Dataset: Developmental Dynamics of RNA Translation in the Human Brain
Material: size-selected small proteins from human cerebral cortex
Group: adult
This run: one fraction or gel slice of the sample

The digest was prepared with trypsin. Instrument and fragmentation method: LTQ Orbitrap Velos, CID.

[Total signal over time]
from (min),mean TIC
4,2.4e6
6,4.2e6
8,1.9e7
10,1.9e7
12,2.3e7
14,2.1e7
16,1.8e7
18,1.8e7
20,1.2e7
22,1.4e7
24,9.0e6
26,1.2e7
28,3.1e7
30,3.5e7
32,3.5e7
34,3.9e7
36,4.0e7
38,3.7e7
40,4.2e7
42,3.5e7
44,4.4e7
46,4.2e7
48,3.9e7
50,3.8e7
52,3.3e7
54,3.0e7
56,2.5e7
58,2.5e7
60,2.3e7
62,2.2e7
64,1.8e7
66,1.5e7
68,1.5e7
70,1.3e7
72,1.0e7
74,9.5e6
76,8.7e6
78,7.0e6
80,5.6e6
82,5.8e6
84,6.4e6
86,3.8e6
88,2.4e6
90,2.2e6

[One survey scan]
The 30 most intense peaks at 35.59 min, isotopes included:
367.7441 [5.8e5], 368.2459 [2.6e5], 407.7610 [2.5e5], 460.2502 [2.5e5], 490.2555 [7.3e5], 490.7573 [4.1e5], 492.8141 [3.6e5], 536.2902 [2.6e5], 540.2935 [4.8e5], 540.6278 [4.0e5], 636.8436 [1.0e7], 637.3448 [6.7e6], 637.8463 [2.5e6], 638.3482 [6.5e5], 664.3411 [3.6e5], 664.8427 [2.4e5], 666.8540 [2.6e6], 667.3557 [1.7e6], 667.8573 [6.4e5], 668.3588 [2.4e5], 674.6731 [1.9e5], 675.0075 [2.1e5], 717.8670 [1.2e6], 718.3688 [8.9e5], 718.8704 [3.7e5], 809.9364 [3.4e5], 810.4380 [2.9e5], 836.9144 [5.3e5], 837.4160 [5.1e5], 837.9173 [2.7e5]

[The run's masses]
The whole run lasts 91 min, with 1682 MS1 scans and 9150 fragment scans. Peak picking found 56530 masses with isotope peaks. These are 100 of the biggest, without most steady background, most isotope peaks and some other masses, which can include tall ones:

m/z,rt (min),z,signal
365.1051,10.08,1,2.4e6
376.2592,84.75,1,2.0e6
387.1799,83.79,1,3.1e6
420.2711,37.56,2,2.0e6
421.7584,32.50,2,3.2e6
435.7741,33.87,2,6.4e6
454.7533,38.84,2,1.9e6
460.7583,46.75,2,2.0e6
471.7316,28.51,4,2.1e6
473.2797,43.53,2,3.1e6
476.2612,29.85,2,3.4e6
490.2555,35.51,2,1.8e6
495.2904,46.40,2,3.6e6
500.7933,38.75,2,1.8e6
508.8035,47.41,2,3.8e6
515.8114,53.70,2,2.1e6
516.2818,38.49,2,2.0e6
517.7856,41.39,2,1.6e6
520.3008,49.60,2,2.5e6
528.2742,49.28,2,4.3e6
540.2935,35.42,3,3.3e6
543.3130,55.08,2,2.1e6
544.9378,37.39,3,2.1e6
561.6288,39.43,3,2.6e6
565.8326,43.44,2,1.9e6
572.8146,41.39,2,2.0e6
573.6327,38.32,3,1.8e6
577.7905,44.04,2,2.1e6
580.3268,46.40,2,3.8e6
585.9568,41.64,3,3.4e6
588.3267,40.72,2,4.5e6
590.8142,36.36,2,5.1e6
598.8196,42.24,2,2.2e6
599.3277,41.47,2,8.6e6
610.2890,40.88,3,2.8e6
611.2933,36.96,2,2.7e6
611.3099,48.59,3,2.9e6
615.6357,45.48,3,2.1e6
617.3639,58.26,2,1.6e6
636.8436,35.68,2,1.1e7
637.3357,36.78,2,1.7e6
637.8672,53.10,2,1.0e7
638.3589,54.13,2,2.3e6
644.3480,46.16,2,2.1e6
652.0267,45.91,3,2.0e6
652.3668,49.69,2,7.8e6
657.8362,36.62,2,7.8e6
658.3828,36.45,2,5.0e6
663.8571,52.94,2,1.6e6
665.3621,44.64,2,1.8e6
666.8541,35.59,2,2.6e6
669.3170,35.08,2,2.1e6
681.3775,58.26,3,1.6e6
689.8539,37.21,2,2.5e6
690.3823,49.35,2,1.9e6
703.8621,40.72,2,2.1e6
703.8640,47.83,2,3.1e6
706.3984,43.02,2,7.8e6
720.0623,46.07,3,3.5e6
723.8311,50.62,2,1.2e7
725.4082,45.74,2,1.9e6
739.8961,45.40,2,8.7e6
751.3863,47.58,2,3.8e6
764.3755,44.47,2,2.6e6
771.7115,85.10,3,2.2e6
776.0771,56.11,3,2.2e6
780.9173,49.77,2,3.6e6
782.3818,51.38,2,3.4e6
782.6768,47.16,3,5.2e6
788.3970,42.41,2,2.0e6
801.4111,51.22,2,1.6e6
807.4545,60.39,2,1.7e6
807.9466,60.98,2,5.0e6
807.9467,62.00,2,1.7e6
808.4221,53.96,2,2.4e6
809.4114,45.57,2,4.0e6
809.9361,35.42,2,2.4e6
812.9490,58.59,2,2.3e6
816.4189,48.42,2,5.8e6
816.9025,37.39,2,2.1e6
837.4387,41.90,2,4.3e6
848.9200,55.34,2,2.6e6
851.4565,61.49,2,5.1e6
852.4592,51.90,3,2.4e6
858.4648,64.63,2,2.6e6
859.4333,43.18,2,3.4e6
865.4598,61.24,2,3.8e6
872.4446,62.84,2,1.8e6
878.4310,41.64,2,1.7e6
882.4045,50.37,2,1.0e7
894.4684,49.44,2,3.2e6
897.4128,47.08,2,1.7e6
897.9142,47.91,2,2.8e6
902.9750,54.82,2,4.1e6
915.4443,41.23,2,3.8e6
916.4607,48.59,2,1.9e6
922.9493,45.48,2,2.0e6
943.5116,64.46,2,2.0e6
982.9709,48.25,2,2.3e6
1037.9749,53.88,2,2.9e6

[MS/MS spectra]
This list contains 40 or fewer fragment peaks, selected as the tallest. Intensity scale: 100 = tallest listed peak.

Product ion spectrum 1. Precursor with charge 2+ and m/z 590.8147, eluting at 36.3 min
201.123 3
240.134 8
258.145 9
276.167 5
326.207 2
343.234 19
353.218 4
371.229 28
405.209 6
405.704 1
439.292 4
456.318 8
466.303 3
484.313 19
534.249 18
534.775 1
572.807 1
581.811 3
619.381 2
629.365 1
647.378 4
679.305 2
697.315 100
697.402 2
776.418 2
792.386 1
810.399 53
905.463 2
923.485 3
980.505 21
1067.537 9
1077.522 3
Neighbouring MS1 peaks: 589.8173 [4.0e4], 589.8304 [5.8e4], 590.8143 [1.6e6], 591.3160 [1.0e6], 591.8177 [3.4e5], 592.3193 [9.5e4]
First choice: ISGLIYEETR (99%)
Assignments:
y2	276.17
y3	405.21
y4	534.25
y5	697.32
y6	810.40
y6++	405.70
y7	923.49
y8	980.51
y9	1067.54
b2	201.12
b3	258.15
b4	371.23
b5	484.31
b6	647.38
b7	776.42
b8	905.46
y5-H2O	679.31
y6-H2O	792.39
b3-H2O	240.13
b4-H2O	353.22
b5-H2O	466.30
b6-H2O	629.37
a4	343.23
a5	456.32
a6	619.38
precursor-H2O++	581.81

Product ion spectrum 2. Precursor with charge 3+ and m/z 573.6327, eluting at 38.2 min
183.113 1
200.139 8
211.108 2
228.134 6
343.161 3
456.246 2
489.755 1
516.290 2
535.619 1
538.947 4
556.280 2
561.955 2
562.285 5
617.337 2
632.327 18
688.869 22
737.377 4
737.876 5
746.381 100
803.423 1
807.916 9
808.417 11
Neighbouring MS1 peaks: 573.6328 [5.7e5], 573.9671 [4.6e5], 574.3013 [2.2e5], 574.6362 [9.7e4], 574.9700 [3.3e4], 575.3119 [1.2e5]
First choice: NLDIERPTYTNLNR (90%)
Assignments:
y4	516.29
y5	617.34
y8++	489.76
y10++	632.33
y11++	688.87
y12++	746.38
y13+++	535.62
b2	228.13
b3	343.16
b4	456.25
y12-H2O++	737.38
y12-NH3++	737.88
b2-NH3	211.11
a2	200.14

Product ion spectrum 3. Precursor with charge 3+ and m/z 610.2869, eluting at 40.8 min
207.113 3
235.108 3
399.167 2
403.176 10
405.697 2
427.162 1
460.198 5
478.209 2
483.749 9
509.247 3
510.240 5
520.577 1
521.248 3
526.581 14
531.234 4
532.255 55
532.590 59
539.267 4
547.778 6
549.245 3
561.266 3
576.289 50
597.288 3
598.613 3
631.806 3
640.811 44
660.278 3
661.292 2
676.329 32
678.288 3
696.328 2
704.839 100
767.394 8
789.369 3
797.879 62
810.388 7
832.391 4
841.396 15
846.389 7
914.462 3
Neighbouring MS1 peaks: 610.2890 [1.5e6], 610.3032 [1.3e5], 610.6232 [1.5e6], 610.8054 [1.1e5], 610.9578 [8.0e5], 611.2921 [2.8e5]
First choice: FSWGAEGQRPGFGYGGR (99%)
Assignments:
y5	509.25
y8	810.39
y8++	405.70
y9++	483.75
y10++	547.78
y11++	576.29
y12++	640.81
y13++	676.33
y14++	704.84
y15++	797.88
y15+++	532.26
y16++	841.40
y16+++	561.27
b2	235.11
b4	478.21
b5	549.25
b6	678.29
b9++	510.24
y10-NH3++	539.27
y12-H2O++	631.81
y14-NH3++	696.33
y15-NH3++	789.37
y16-H2O++	832.39
b3-H2O	403.18
b4-H2O	460.20
b5-H2O	531.23
b6-H2O	660.28
a2	207.11
a5	521.25
y15+++ M+1	532.59

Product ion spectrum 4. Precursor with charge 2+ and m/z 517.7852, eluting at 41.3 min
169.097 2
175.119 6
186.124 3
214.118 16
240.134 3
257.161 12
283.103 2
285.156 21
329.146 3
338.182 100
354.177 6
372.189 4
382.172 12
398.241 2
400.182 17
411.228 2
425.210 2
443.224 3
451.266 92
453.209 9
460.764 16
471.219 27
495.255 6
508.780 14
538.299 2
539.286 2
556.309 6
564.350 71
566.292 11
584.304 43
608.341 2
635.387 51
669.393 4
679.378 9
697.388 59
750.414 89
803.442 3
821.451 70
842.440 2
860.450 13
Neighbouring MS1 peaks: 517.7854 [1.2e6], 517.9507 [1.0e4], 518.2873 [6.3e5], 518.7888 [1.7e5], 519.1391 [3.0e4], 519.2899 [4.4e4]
First choice: GGVADALLYR (99%)
Assignments:
y1	175.12
y2	338.18
y3	451.27
y4	564.35
y5	635.39
y6	750.41
y7	821.45
y7++	411.23
y8++	460.76
b3	214.12
b4	285.16
b5	400.18
b6	471.22
b7	584.30
b8	697.39
b9	860.45
y7-H2O	803.44
b5-H2O	382.17
b6-H2O	453.21
b7-H2O	566.29
b8-H2O	679.38
b9-H2O	842.44
a3	186.12
a4	257.16
a5	372.19
a6	443.22
a7	556.31
a8	669.39
precursor-H2O++	508.78

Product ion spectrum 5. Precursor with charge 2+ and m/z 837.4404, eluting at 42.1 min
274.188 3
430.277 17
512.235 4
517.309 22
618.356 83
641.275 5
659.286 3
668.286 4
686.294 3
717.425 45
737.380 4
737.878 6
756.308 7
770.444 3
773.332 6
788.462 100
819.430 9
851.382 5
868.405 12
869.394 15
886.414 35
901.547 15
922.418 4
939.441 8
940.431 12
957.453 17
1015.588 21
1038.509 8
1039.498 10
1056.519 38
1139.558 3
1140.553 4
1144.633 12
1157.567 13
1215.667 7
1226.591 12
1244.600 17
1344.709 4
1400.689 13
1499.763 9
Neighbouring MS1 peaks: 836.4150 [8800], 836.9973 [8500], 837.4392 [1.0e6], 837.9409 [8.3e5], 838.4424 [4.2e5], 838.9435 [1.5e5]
First choice: TVEEAENIAVTSGVVR (99%)
Assignments:
y2	274.19
y4	430.28
y5	517.31
y6	618.36
y7	717.43
y8	788.46
y9	901.55
y10	1015.59
y11	1144.63
y12	1215.67
y13	1344.71
y14++	737.38
b6	659.29
b7	773.33
b8	886.41
b9	957.45
b10	1056.52
b11	1157.57
b12	1244.60
b14	1400.69
b15	1499.76
y8-H2O	770.44
b5-H2O	512.24
b6-H2O	641.28
b7-NH3	756.31
b8-H2O	868.41
b8-NH3	869.39
b9-H2O	939.44
b9-NH3	940.43
b10-H2O	1038.51
b10-NH3	1039.50
b11-H2O	1139.56
b12-H2O	1226.59
y14++ M+1	737.88
b11-H2O M+1	1140.55

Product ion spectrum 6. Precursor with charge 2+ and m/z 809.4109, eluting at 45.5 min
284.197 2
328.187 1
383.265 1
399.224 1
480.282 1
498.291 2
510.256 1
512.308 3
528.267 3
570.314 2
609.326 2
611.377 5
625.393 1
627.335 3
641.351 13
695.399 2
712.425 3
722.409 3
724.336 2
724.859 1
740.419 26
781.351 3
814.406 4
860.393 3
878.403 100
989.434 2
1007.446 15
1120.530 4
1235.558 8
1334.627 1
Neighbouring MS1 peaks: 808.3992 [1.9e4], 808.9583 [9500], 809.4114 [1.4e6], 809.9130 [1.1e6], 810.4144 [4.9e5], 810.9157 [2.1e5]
First choice: AVLVDLEPGTM(+15.99)DSVR (99%)
Assignments:
y6	724.34
y7	781.35
y8	878.40
y9	1007.45
y10	1120.53
y11	1235.56
y12	1334.63
b3	284.20
b4	383.27
b5	498.29
b6	611.38
b7	740.42
y8-CH4SO	814.41
y8-H2O	860.39
y9-H2O	989.43
b5-H2O	480.28
b7-H2O	722.41
a7	712.43
internal LVD	328.19

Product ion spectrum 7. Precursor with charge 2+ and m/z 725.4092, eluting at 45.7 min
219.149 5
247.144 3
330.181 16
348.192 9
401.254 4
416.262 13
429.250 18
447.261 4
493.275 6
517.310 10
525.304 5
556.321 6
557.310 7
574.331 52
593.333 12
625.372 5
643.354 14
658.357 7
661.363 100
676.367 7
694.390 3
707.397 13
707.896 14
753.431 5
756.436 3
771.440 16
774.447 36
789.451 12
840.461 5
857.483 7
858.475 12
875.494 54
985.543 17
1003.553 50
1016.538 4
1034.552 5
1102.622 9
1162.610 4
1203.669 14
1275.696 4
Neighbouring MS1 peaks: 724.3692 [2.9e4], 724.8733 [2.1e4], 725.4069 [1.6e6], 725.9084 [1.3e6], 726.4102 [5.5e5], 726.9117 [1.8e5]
First choice: FVTVQTISGTGALR (99%)
Assignments:
y4	416.26
y5	517.31
y6	574.33
y7	661.36
y8	774.45
y9	875.49
y10	1003.55
y11	1102.62
y12	1203.67
b2	247.14
b3	348.19
b4	447.26
b6	676.37
b7	789.45
b10	1034.55
b12	1162.61
b13	1275.70
y6-H2O	556.32
y7-H2O	643.35
y8-H2O	756.44
y9-H2O	857.48
y10-H2O	985.54
y10-H2O++	493.28
y12-H2O++	593.33
b3-H2O	330.18
b4-H2O	429.25
b5-H2O	557.31
b6-H2O	658.36
b7-H2O	771.44
b8-H2O	858.48
b10-H2O	1016.54
a2	219.15

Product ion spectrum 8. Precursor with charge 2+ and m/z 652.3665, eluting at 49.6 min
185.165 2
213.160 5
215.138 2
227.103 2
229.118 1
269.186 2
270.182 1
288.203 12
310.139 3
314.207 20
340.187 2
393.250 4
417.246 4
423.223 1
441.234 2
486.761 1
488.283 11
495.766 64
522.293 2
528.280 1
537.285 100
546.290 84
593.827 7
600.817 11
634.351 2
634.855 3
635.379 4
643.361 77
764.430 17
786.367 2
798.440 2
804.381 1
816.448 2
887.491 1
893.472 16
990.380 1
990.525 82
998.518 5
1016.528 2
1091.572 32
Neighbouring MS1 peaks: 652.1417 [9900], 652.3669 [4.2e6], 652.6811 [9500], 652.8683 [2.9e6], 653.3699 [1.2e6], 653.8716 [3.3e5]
First choice: VLTPELYAELR (99%)
Assignments:
y2	288.20
y3	417.25
y4	488.28
y6	764.43
y7	893.47
y8	990.53
y8++	495.77
y9	1091.57
y9++	546.29
b2	213.16
b3	314.21
b7	816.45
b8	887.49
b9	1016.53
y8-H2O++	486.76
y9-H2O++	537.29
y10-H2O++	593.83
b4-H2O	393.25
b5-H2O	522.29
b6-H2O	635.38
b7-H2O	798.44
b9-H2O	998.52
a2	185.17
precursor-H2O++	643.36
internal LT	215.14
internal PE	227.10
internal PEL	340.19
internal LTPE	441.23

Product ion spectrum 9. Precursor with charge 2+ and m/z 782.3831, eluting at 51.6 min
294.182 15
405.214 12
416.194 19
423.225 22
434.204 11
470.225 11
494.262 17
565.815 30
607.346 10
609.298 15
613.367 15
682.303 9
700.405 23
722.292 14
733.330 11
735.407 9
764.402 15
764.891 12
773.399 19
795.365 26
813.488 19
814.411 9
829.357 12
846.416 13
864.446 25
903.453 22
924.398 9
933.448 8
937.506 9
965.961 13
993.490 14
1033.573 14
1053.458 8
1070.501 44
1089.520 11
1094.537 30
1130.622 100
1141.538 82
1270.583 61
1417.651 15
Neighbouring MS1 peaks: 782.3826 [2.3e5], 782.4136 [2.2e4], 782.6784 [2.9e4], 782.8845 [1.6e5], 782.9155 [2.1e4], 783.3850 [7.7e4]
First choice: (+42.01)-ADQLTEEQIAEFK (99%)
Assignments:
y2	294.18
y3	423.23
y4	494.26
y5	607.35
y6	735.41
y7	864.45
y8	993.49
y9	1094.54
b4	470.23
b7	829.36
b9	1070.50
b10	1141.54
b11	1270.58
b12	1417.65
y3-H2O	405.21
b6-H2O	682.30

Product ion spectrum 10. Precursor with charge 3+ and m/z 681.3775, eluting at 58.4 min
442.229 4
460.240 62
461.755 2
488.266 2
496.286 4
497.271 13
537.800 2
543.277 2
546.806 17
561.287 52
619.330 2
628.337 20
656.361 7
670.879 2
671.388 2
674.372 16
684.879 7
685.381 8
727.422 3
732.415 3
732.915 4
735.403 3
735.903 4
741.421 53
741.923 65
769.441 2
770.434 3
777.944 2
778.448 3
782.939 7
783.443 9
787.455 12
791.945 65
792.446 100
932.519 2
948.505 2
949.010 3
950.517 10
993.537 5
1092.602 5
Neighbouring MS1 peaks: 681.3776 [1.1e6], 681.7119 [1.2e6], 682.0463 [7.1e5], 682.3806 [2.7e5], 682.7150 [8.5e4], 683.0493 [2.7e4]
First choice: REPLPSLEAVYLITPSEK (99%)
Assignments:
y4	460.24
y5	561.29
y6	674.37
y7	787.46
y8	950.52
b4	496.29
b8++	461.76
b9	993.54
b9++	497.27
b10	1092.60
b10++	546.81
b11++	628.34
b12++	684.88
b13++	741.42
b14++	791.95
b17++	948.51
y4-H2O	442.23
y5-H2O	543.28
y6-H2O	656.36
y7-H2O	769.44
y7-NH3	770.43
b9-H2O++	488.27
b10-H2O++	537.80
b11-H2O++	619.33
b13-H2O++	732.42
b13-NH3++	732.92
b14-H2O++	782.94
b12++ M+1	685.38
b13++ M+1	741.92
b14-H2O++ M+1	783.44
b14++ M+1	792.45
b17++ M+1	949.01

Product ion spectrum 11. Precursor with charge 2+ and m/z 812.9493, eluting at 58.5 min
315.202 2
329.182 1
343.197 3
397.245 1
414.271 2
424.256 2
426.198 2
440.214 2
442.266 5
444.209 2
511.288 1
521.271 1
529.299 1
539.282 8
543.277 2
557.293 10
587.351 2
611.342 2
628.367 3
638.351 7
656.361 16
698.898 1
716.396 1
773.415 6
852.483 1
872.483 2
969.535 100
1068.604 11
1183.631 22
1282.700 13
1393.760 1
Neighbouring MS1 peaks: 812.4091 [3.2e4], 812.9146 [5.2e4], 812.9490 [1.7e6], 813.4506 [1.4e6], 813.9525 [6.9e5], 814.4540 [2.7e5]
First choice: TGAIVDVPVGEELLGR (99%)
Assignments:
y5	587.35
y6	716.40
y7	773.42
y8	872.48
y9	969.54
y10	1068.60
y11	1183.63
y12	1282.70
b4	343.20
b5	442.27
b6	557.29
b7	656.36
b9	852.48
b14	1393.76
b5-H2O	424.26
b6-H2O	539.28
b7-H2O	638.35
a4	315.20
a5	414.27
a6	529.30
a7	628.37

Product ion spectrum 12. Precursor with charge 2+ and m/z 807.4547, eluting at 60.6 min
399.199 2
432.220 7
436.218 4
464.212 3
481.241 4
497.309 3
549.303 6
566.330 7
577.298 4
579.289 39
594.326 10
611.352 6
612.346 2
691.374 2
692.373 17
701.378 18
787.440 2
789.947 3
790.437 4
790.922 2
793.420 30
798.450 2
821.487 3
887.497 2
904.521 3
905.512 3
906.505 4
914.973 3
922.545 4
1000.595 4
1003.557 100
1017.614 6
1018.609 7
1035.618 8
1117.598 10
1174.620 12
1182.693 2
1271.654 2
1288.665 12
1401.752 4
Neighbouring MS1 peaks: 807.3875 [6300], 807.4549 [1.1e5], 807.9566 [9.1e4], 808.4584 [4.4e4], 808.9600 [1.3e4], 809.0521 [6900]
First choice: LVINGNPITIFQER (99%)
Assignments:
y3	432.22
y4	579.29
y5	692.37
y6	793.42
y7	906.51
y8	1003.56
y9	1117.60
y10	1174.62
y11	1288.67
y12	1401.75
y12++	701.38
b5	497.31
b6	611.35
b8	821.49
b10	1035.62
b11	1182.69
b6-NH3	594.33
b7-NH3	691.37
b9-H2O	904.52
b9-NH3	905.51
b10-H2O	1017.61
precursor-H2O++	798.45
internal INGN	399.20
b10-H2O M+1	1018.61

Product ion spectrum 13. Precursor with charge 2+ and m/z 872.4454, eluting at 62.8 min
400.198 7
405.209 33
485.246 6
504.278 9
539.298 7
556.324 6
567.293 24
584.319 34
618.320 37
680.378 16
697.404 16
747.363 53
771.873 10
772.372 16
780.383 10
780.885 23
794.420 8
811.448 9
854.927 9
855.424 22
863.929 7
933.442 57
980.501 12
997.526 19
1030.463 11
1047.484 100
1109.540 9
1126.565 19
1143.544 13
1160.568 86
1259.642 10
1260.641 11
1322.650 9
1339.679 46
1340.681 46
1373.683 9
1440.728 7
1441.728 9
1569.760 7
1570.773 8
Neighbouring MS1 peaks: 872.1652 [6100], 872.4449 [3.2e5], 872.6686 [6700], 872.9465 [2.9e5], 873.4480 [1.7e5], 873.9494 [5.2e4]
First choice: AIWNVINWENVTER (99%)
Assignments:
y3	405.21
y4	504.28
y5	618.32
y6	747.36
y7	933.44
y8	1047.48
y9	1160.57
y10	1259.64
y11	1373.68
y12++	780.38
b4	485.25
b5	584.32
b6	697.40
b7	811.45
b8	997.53
b9	1126.57
b11	1339.68
b12	1440.73
b13	1569.76
y8-NH3	1030.46
y9-NH3	1143.54
y12-NH3++	771.87
b5-NH3	567.29
b6-NH3	680.38
b7-NH3	794.42
b8-NH3	980.50
b9-NH3	1109.54
b11-NH3	1322.65
a5	556.32
precursor-NH3++	863.93
internal WNV	400.20
y12-NH3++ M+1	772.37
y10 M+1	1260.64
b11 M+1	1340.68
b12 M+1	1441.73
b13 M+1	1570.77

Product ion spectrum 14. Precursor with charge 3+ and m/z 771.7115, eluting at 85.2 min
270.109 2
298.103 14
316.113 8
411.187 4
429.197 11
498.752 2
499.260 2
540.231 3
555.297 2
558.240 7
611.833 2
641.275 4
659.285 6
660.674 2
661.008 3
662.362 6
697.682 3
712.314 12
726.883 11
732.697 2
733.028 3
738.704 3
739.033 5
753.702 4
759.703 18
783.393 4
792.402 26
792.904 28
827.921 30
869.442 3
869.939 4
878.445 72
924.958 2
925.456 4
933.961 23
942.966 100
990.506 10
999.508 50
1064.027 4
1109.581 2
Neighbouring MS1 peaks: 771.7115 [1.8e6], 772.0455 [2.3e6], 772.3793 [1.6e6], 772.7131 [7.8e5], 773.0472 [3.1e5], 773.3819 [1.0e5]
First choice: (+42.01)-GSELETAMETLINVFHAHSGK (99%)
Assignments:
y5	499.26
y7	783.39
y9++	498.75
y10	1109.58
y10++	555.30
y11++	611.83
y12++	662.36
y13++	726.88
y14++	792.40
y15++	827.92
y16++	878.45
y17++	942.97
y18++	999.51
y19++	1064.03
y20+++	738.70
b3	316.11
b4	429.20
b5	558.24
b6	659.29
y16-H2O++	869.44
y16-NH3++	869.94
y17-H2O++	933.96
y18-H2O++	990.51
b3-H2O	298.10
b4-H2O	411.19
b5-H2O	540.23
b6-H2O	641.28
b7-H2O	712.31
y20+++ M+1	739.03
y14++ M+1	792.90

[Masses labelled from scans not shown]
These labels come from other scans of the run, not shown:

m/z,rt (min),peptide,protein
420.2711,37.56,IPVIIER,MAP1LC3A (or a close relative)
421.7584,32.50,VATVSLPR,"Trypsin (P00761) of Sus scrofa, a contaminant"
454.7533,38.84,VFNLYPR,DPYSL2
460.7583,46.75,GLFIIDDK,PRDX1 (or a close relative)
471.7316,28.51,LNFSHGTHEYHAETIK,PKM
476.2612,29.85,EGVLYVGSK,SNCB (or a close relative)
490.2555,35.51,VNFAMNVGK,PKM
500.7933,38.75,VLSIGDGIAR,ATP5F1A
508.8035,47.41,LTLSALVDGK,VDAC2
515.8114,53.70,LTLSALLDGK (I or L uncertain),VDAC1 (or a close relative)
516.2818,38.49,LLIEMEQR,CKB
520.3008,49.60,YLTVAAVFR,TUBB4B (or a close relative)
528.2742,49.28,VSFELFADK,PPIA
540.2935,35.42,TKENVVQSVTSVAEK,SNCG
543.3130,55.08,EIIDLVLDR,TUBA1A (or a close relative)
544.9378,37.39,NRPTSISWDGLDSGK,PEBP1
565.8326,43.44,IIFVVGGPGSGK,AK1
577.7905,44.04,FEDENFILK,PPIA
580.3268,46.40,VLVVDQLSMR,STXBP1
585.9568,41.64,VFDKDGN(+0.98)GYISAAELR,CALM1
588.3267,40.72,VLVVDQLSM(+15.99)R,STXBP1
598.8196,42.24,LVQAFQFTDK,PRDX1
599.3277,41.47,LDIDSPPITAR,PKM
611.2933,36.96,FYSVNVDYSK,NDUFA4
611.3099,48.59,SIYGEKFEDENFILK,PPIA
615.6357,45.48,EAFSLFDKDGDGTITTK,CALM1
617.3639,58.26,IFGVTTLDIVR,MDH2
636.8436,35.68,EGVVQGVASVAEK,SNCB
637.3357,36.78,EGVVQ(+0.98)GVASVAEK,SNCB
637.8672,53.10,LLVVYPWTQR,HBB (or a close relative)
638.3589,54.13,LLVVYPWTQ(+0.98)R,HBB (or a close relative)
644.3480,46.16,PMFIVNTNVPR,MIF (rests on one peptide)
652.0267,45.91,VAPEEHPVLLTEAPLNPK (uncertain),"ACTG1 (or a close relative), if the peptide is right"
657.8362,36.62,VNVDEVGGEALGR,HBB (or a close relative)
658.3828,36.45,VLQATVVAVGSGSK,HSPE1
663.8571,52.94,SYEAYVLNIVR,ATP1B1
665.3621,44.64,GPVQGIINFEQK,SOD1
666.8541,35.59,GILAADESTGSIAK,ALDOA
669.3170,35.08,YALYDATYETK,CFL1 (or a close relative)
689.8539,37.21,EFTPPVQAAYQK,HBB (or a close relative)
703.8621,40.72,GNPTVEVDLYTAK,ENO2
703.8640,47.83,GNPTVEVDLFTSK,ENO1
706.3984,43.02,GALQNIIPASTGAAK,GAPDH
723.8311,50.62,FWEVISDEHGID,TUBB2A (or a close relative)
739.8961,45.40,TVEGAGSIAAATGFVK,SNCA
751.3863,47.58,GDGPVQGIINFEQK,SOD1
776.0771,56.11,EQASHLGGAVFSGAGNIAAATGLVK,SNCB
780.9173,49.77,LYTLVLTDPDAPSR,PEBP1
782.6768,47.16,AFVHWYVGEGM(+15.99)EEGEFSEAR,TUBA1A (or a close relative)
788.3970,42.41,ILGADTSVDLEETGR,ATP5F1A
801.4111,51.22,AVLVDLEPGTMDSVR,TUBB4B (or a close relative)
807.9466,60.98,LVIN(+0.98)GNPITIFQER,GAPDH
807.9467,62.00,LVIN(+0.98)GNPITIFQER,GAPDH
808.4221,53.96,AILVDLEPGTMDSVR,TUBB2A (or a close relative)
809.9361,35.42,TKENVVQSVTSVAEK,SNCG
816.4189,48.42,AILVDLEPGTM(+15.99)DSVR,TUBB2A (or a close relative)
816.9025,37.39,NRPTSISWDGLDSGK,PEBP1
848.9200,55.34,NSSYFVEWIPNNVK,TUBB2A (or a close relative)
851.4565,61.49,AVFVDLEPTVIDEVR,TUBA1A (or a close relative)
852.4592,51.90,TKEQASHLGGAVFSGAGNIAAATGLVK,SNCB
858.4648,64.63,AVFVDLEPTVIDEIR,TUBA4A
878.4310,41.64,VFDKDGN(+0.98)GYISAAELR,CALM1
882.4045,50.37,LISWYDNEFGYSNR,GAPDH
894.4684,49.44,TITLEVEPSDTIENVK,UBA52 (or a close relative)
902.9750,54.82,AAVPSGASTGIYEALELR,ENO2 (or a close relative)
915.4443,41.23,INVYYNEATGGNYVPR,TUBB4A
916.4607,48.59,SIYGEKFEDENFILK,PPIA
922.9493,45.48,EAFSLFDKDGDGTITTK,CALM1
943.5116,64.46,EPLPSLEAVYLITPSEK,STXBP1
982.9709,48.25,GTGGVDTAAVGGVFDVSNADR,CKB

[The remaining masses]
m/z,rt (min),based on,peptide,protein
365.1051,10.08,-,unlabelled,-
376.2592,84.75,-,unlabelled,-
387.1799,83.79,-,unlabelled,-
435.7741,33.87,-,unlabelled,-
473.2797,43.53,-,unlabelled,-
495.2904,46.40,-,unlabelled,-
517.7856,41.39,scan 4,GGVADALLYR,COX7A2
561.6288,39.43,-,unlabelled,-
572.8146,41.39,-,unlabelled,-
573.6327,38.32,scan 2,NLDIERPTYTNLNR,TUBA1A (or a close relative)
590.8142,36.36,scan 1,ISGLIYEETR,H4C1
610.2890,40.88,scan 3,FSWGAEGQRPGFGYGGR,MBP
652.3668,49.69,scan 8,VLTPELYAELR,CKB
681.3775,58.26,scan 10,REPLPSLEAVYLITPSEK,STXBP1
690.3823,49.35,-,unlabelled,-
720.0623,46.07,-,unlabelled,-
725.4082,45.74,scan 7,FVTVQTISGTGALR,GOT2
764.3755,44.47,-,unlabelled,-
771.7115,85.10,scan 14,(+42.01)-GSELETAMETLINVFHAHSGK,S100A1
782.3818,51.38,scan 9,(+42.01)-ADQLTEEQIAEFK,CALM1
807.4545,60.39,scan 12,LVINGNPITIFQER,GAPDH
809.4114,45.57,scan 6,AVLVDLEPGTM(+15.99)DSVR,TUBB4B (or a close relative)
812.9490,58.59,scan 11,TGAIVDVPVGEELLGR,ATP5F1A
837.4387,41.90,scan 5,TVEEAENIAVTSGVVR,SNCG
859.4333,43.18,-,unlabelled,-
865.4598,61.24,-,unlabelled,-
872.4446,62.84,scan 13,AIWNVINWENVTER,SOD2
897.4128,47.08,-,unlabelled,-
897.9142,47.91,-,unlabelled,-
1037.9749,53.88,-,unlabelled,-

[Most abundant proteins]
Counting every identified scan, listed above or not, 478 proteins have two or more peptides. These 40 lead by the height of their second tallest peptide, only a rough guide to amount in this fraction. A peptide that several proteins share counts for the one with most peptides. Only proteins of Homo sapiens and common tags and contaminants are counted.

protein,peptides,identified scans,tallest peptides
"Alpha-synuclein (SNCA, P37840)",11,105,8.7e6 8.0e6 2.1e6
"Glyceraldehyde-3-phosphate dehydrogenase (GAPDH, P04406)",56,278,1.0e7 7.8e6 5.0e6
"Hemoglobin subunit beta (HBB, P68871)",16,80,1.0e7 7.8e6 7.2e6
"Tubulin beta-2A chain (TUBB2A, Q13885)",45,124,1.2e7 5.8e6 2.6e6
"Tubulin alpha-1A chain (TUBA1A, Q71U36) (or a close relative)",25,69,5.2e6 5.1e6 5.0e6
"Phosphatidylethanolamine-binding protein 1 (PEBP1, P30086)",17,89,3.8e6 3.6e6 2.1e6
"Beta-synuclein (SNCB, Q16143)",16,167,1.1e7 3.4e6 2.4e6
"Calmodulin-1 (CALM1, P0DP23)",19,80,3.4e6 3.4e6 2.1e6
"Gamma-synuclein (SNCG, O76070)",15,91,4.3e6 3.3e6 2.5e6
"Peptidyl-prolyl cis-trans isomerase A (PPIA, P62937)",10,90,4.3e6 2.9e6 2.2e6
"Tubulin beta-4B chain (TUBB4B, P68371)",11,23,4.0e6 2.5e6 5.7e5
"10 kDa heat shock protein, mitochondrial (HSPE1, P61604)",9,25,5.0e6 2.4e6 1.5e6
"Creatine kinase B-type (CKB, P12277)",23,70,7.8e6 2.3e6 2.0e6
"Gamma-enolase (ENO2, P09104)",20,76,4.1e6 2.1e6 1.6e6
"Pyruvate kinase PKM (PKM, P14618)",21,63,8.6e6 2.1e6 1.8e6
"Actin, cytoplasmic 2 (ACTG1, P63261) (or a close relative)",23,168,2.0e6 2.0e6 1.7e6
"Syntaxin-binding protein 1 (STXBP1, P61764)",26,60,4.5e6 2.0e6 1.6e6
"Peroxiredoxin-1 (PRDX1, Q06830)",7,33,2.2e6 2.0e6 9.1e5
"ATP synthase F(1) complex subunit alpha, mitochondrial (ATP5F1A, P25705)",20,32,2.3e6 2.0e6 1.8e6
"Dihydropyrimidinase-related protein 2 (DPYSL2, Q16555)",22,79,4.0e6 1.9e6 1.4e6
"Superoxide dismutase [Cu-Zn] (SOD1, P00441)",9,67,3.8e6 1.8e6 2.7e5
"14-3-3 protein zeta/delta (YWHAZ, P63104)",12,21,2.1e6 1.6e6 5.2e5
"Sodium/potassium-transporting ATPase subunit beta-1 (ATP1B1, P05026)",8,15,2.6e6 1.6e6 1.1e6
"Trypsin (P00761, Sus scrofa), a common contaminant",7,54,3.2e6 1.5e6 8.0e5
"Peroxiredoxin-2 (PRDX2, P32119)",14,25,3.4e6 1.5e6 6.6e5
"Cofilin-1 (CFL1, P23528)",9,17,2.1e6 1.5e6 1.2e6
"Cytochrome c oxidase subunit 7A2, mitochondrial (COX7A2, P14406)",4,8,1.6e6 1.5e6 5.4e4
"Histone H2A type 1-C (H2AC6, Q93077) (or a close relative)",8,15,6.4e6 1.4e6 8.6e5
"Histone H4 (H4C1, P62805)",10,44,5.1e6 1.3e6 6.7e5
"Myelin basic protein (MBP, P02686)",10,42,2.8e6 1.3e6 5.1e5
"L-lactate dehydrogenase B chain (LDHB, P07195)",14,27,1.3e6 1.3e6 1.1e6
"Protein S100-A1 (S100A1, P23297)",5,20,2.2e6 1.3e6 8.2e5
"Peroxiredoxin-5, mitochondrial (PRDX5, P30044)",13,19,2.2e6 1.3e6 6.8e5
"Fructose-bisphosphate aldolase A (ALDOA, P04075)",19,81,2.6e6 1.2e6 9.6e5
"Alpha-enolase (ENO1, P06733)",20,56,3.1e6 1.2e6 9.4e5
"ATP synthase F(1) complex subunit beta, mitochondrial (ATP5F1B, P06576)",27,49,1.3e6 1.2e6 6.1e5
"Triosephosphate isomerase (TPI1, P60174)",9,38,2.9e6 1.1e6 7.2e5
"Malate dehydrogenase, mitochondrial (MDH2, P40926)",10,22,1.6e6 1.1e6 1.1e6
"ADP-ribosylation factor 1 (ARF1, P84077) (or a close relative)",6,13,2.4e6 1.1e6 5.1e5
"ATP synthase F(0) complex subunit g, mitochondrial (ATP5MG, O75964)",5,11,1.1e6 1.1e6 6.3e5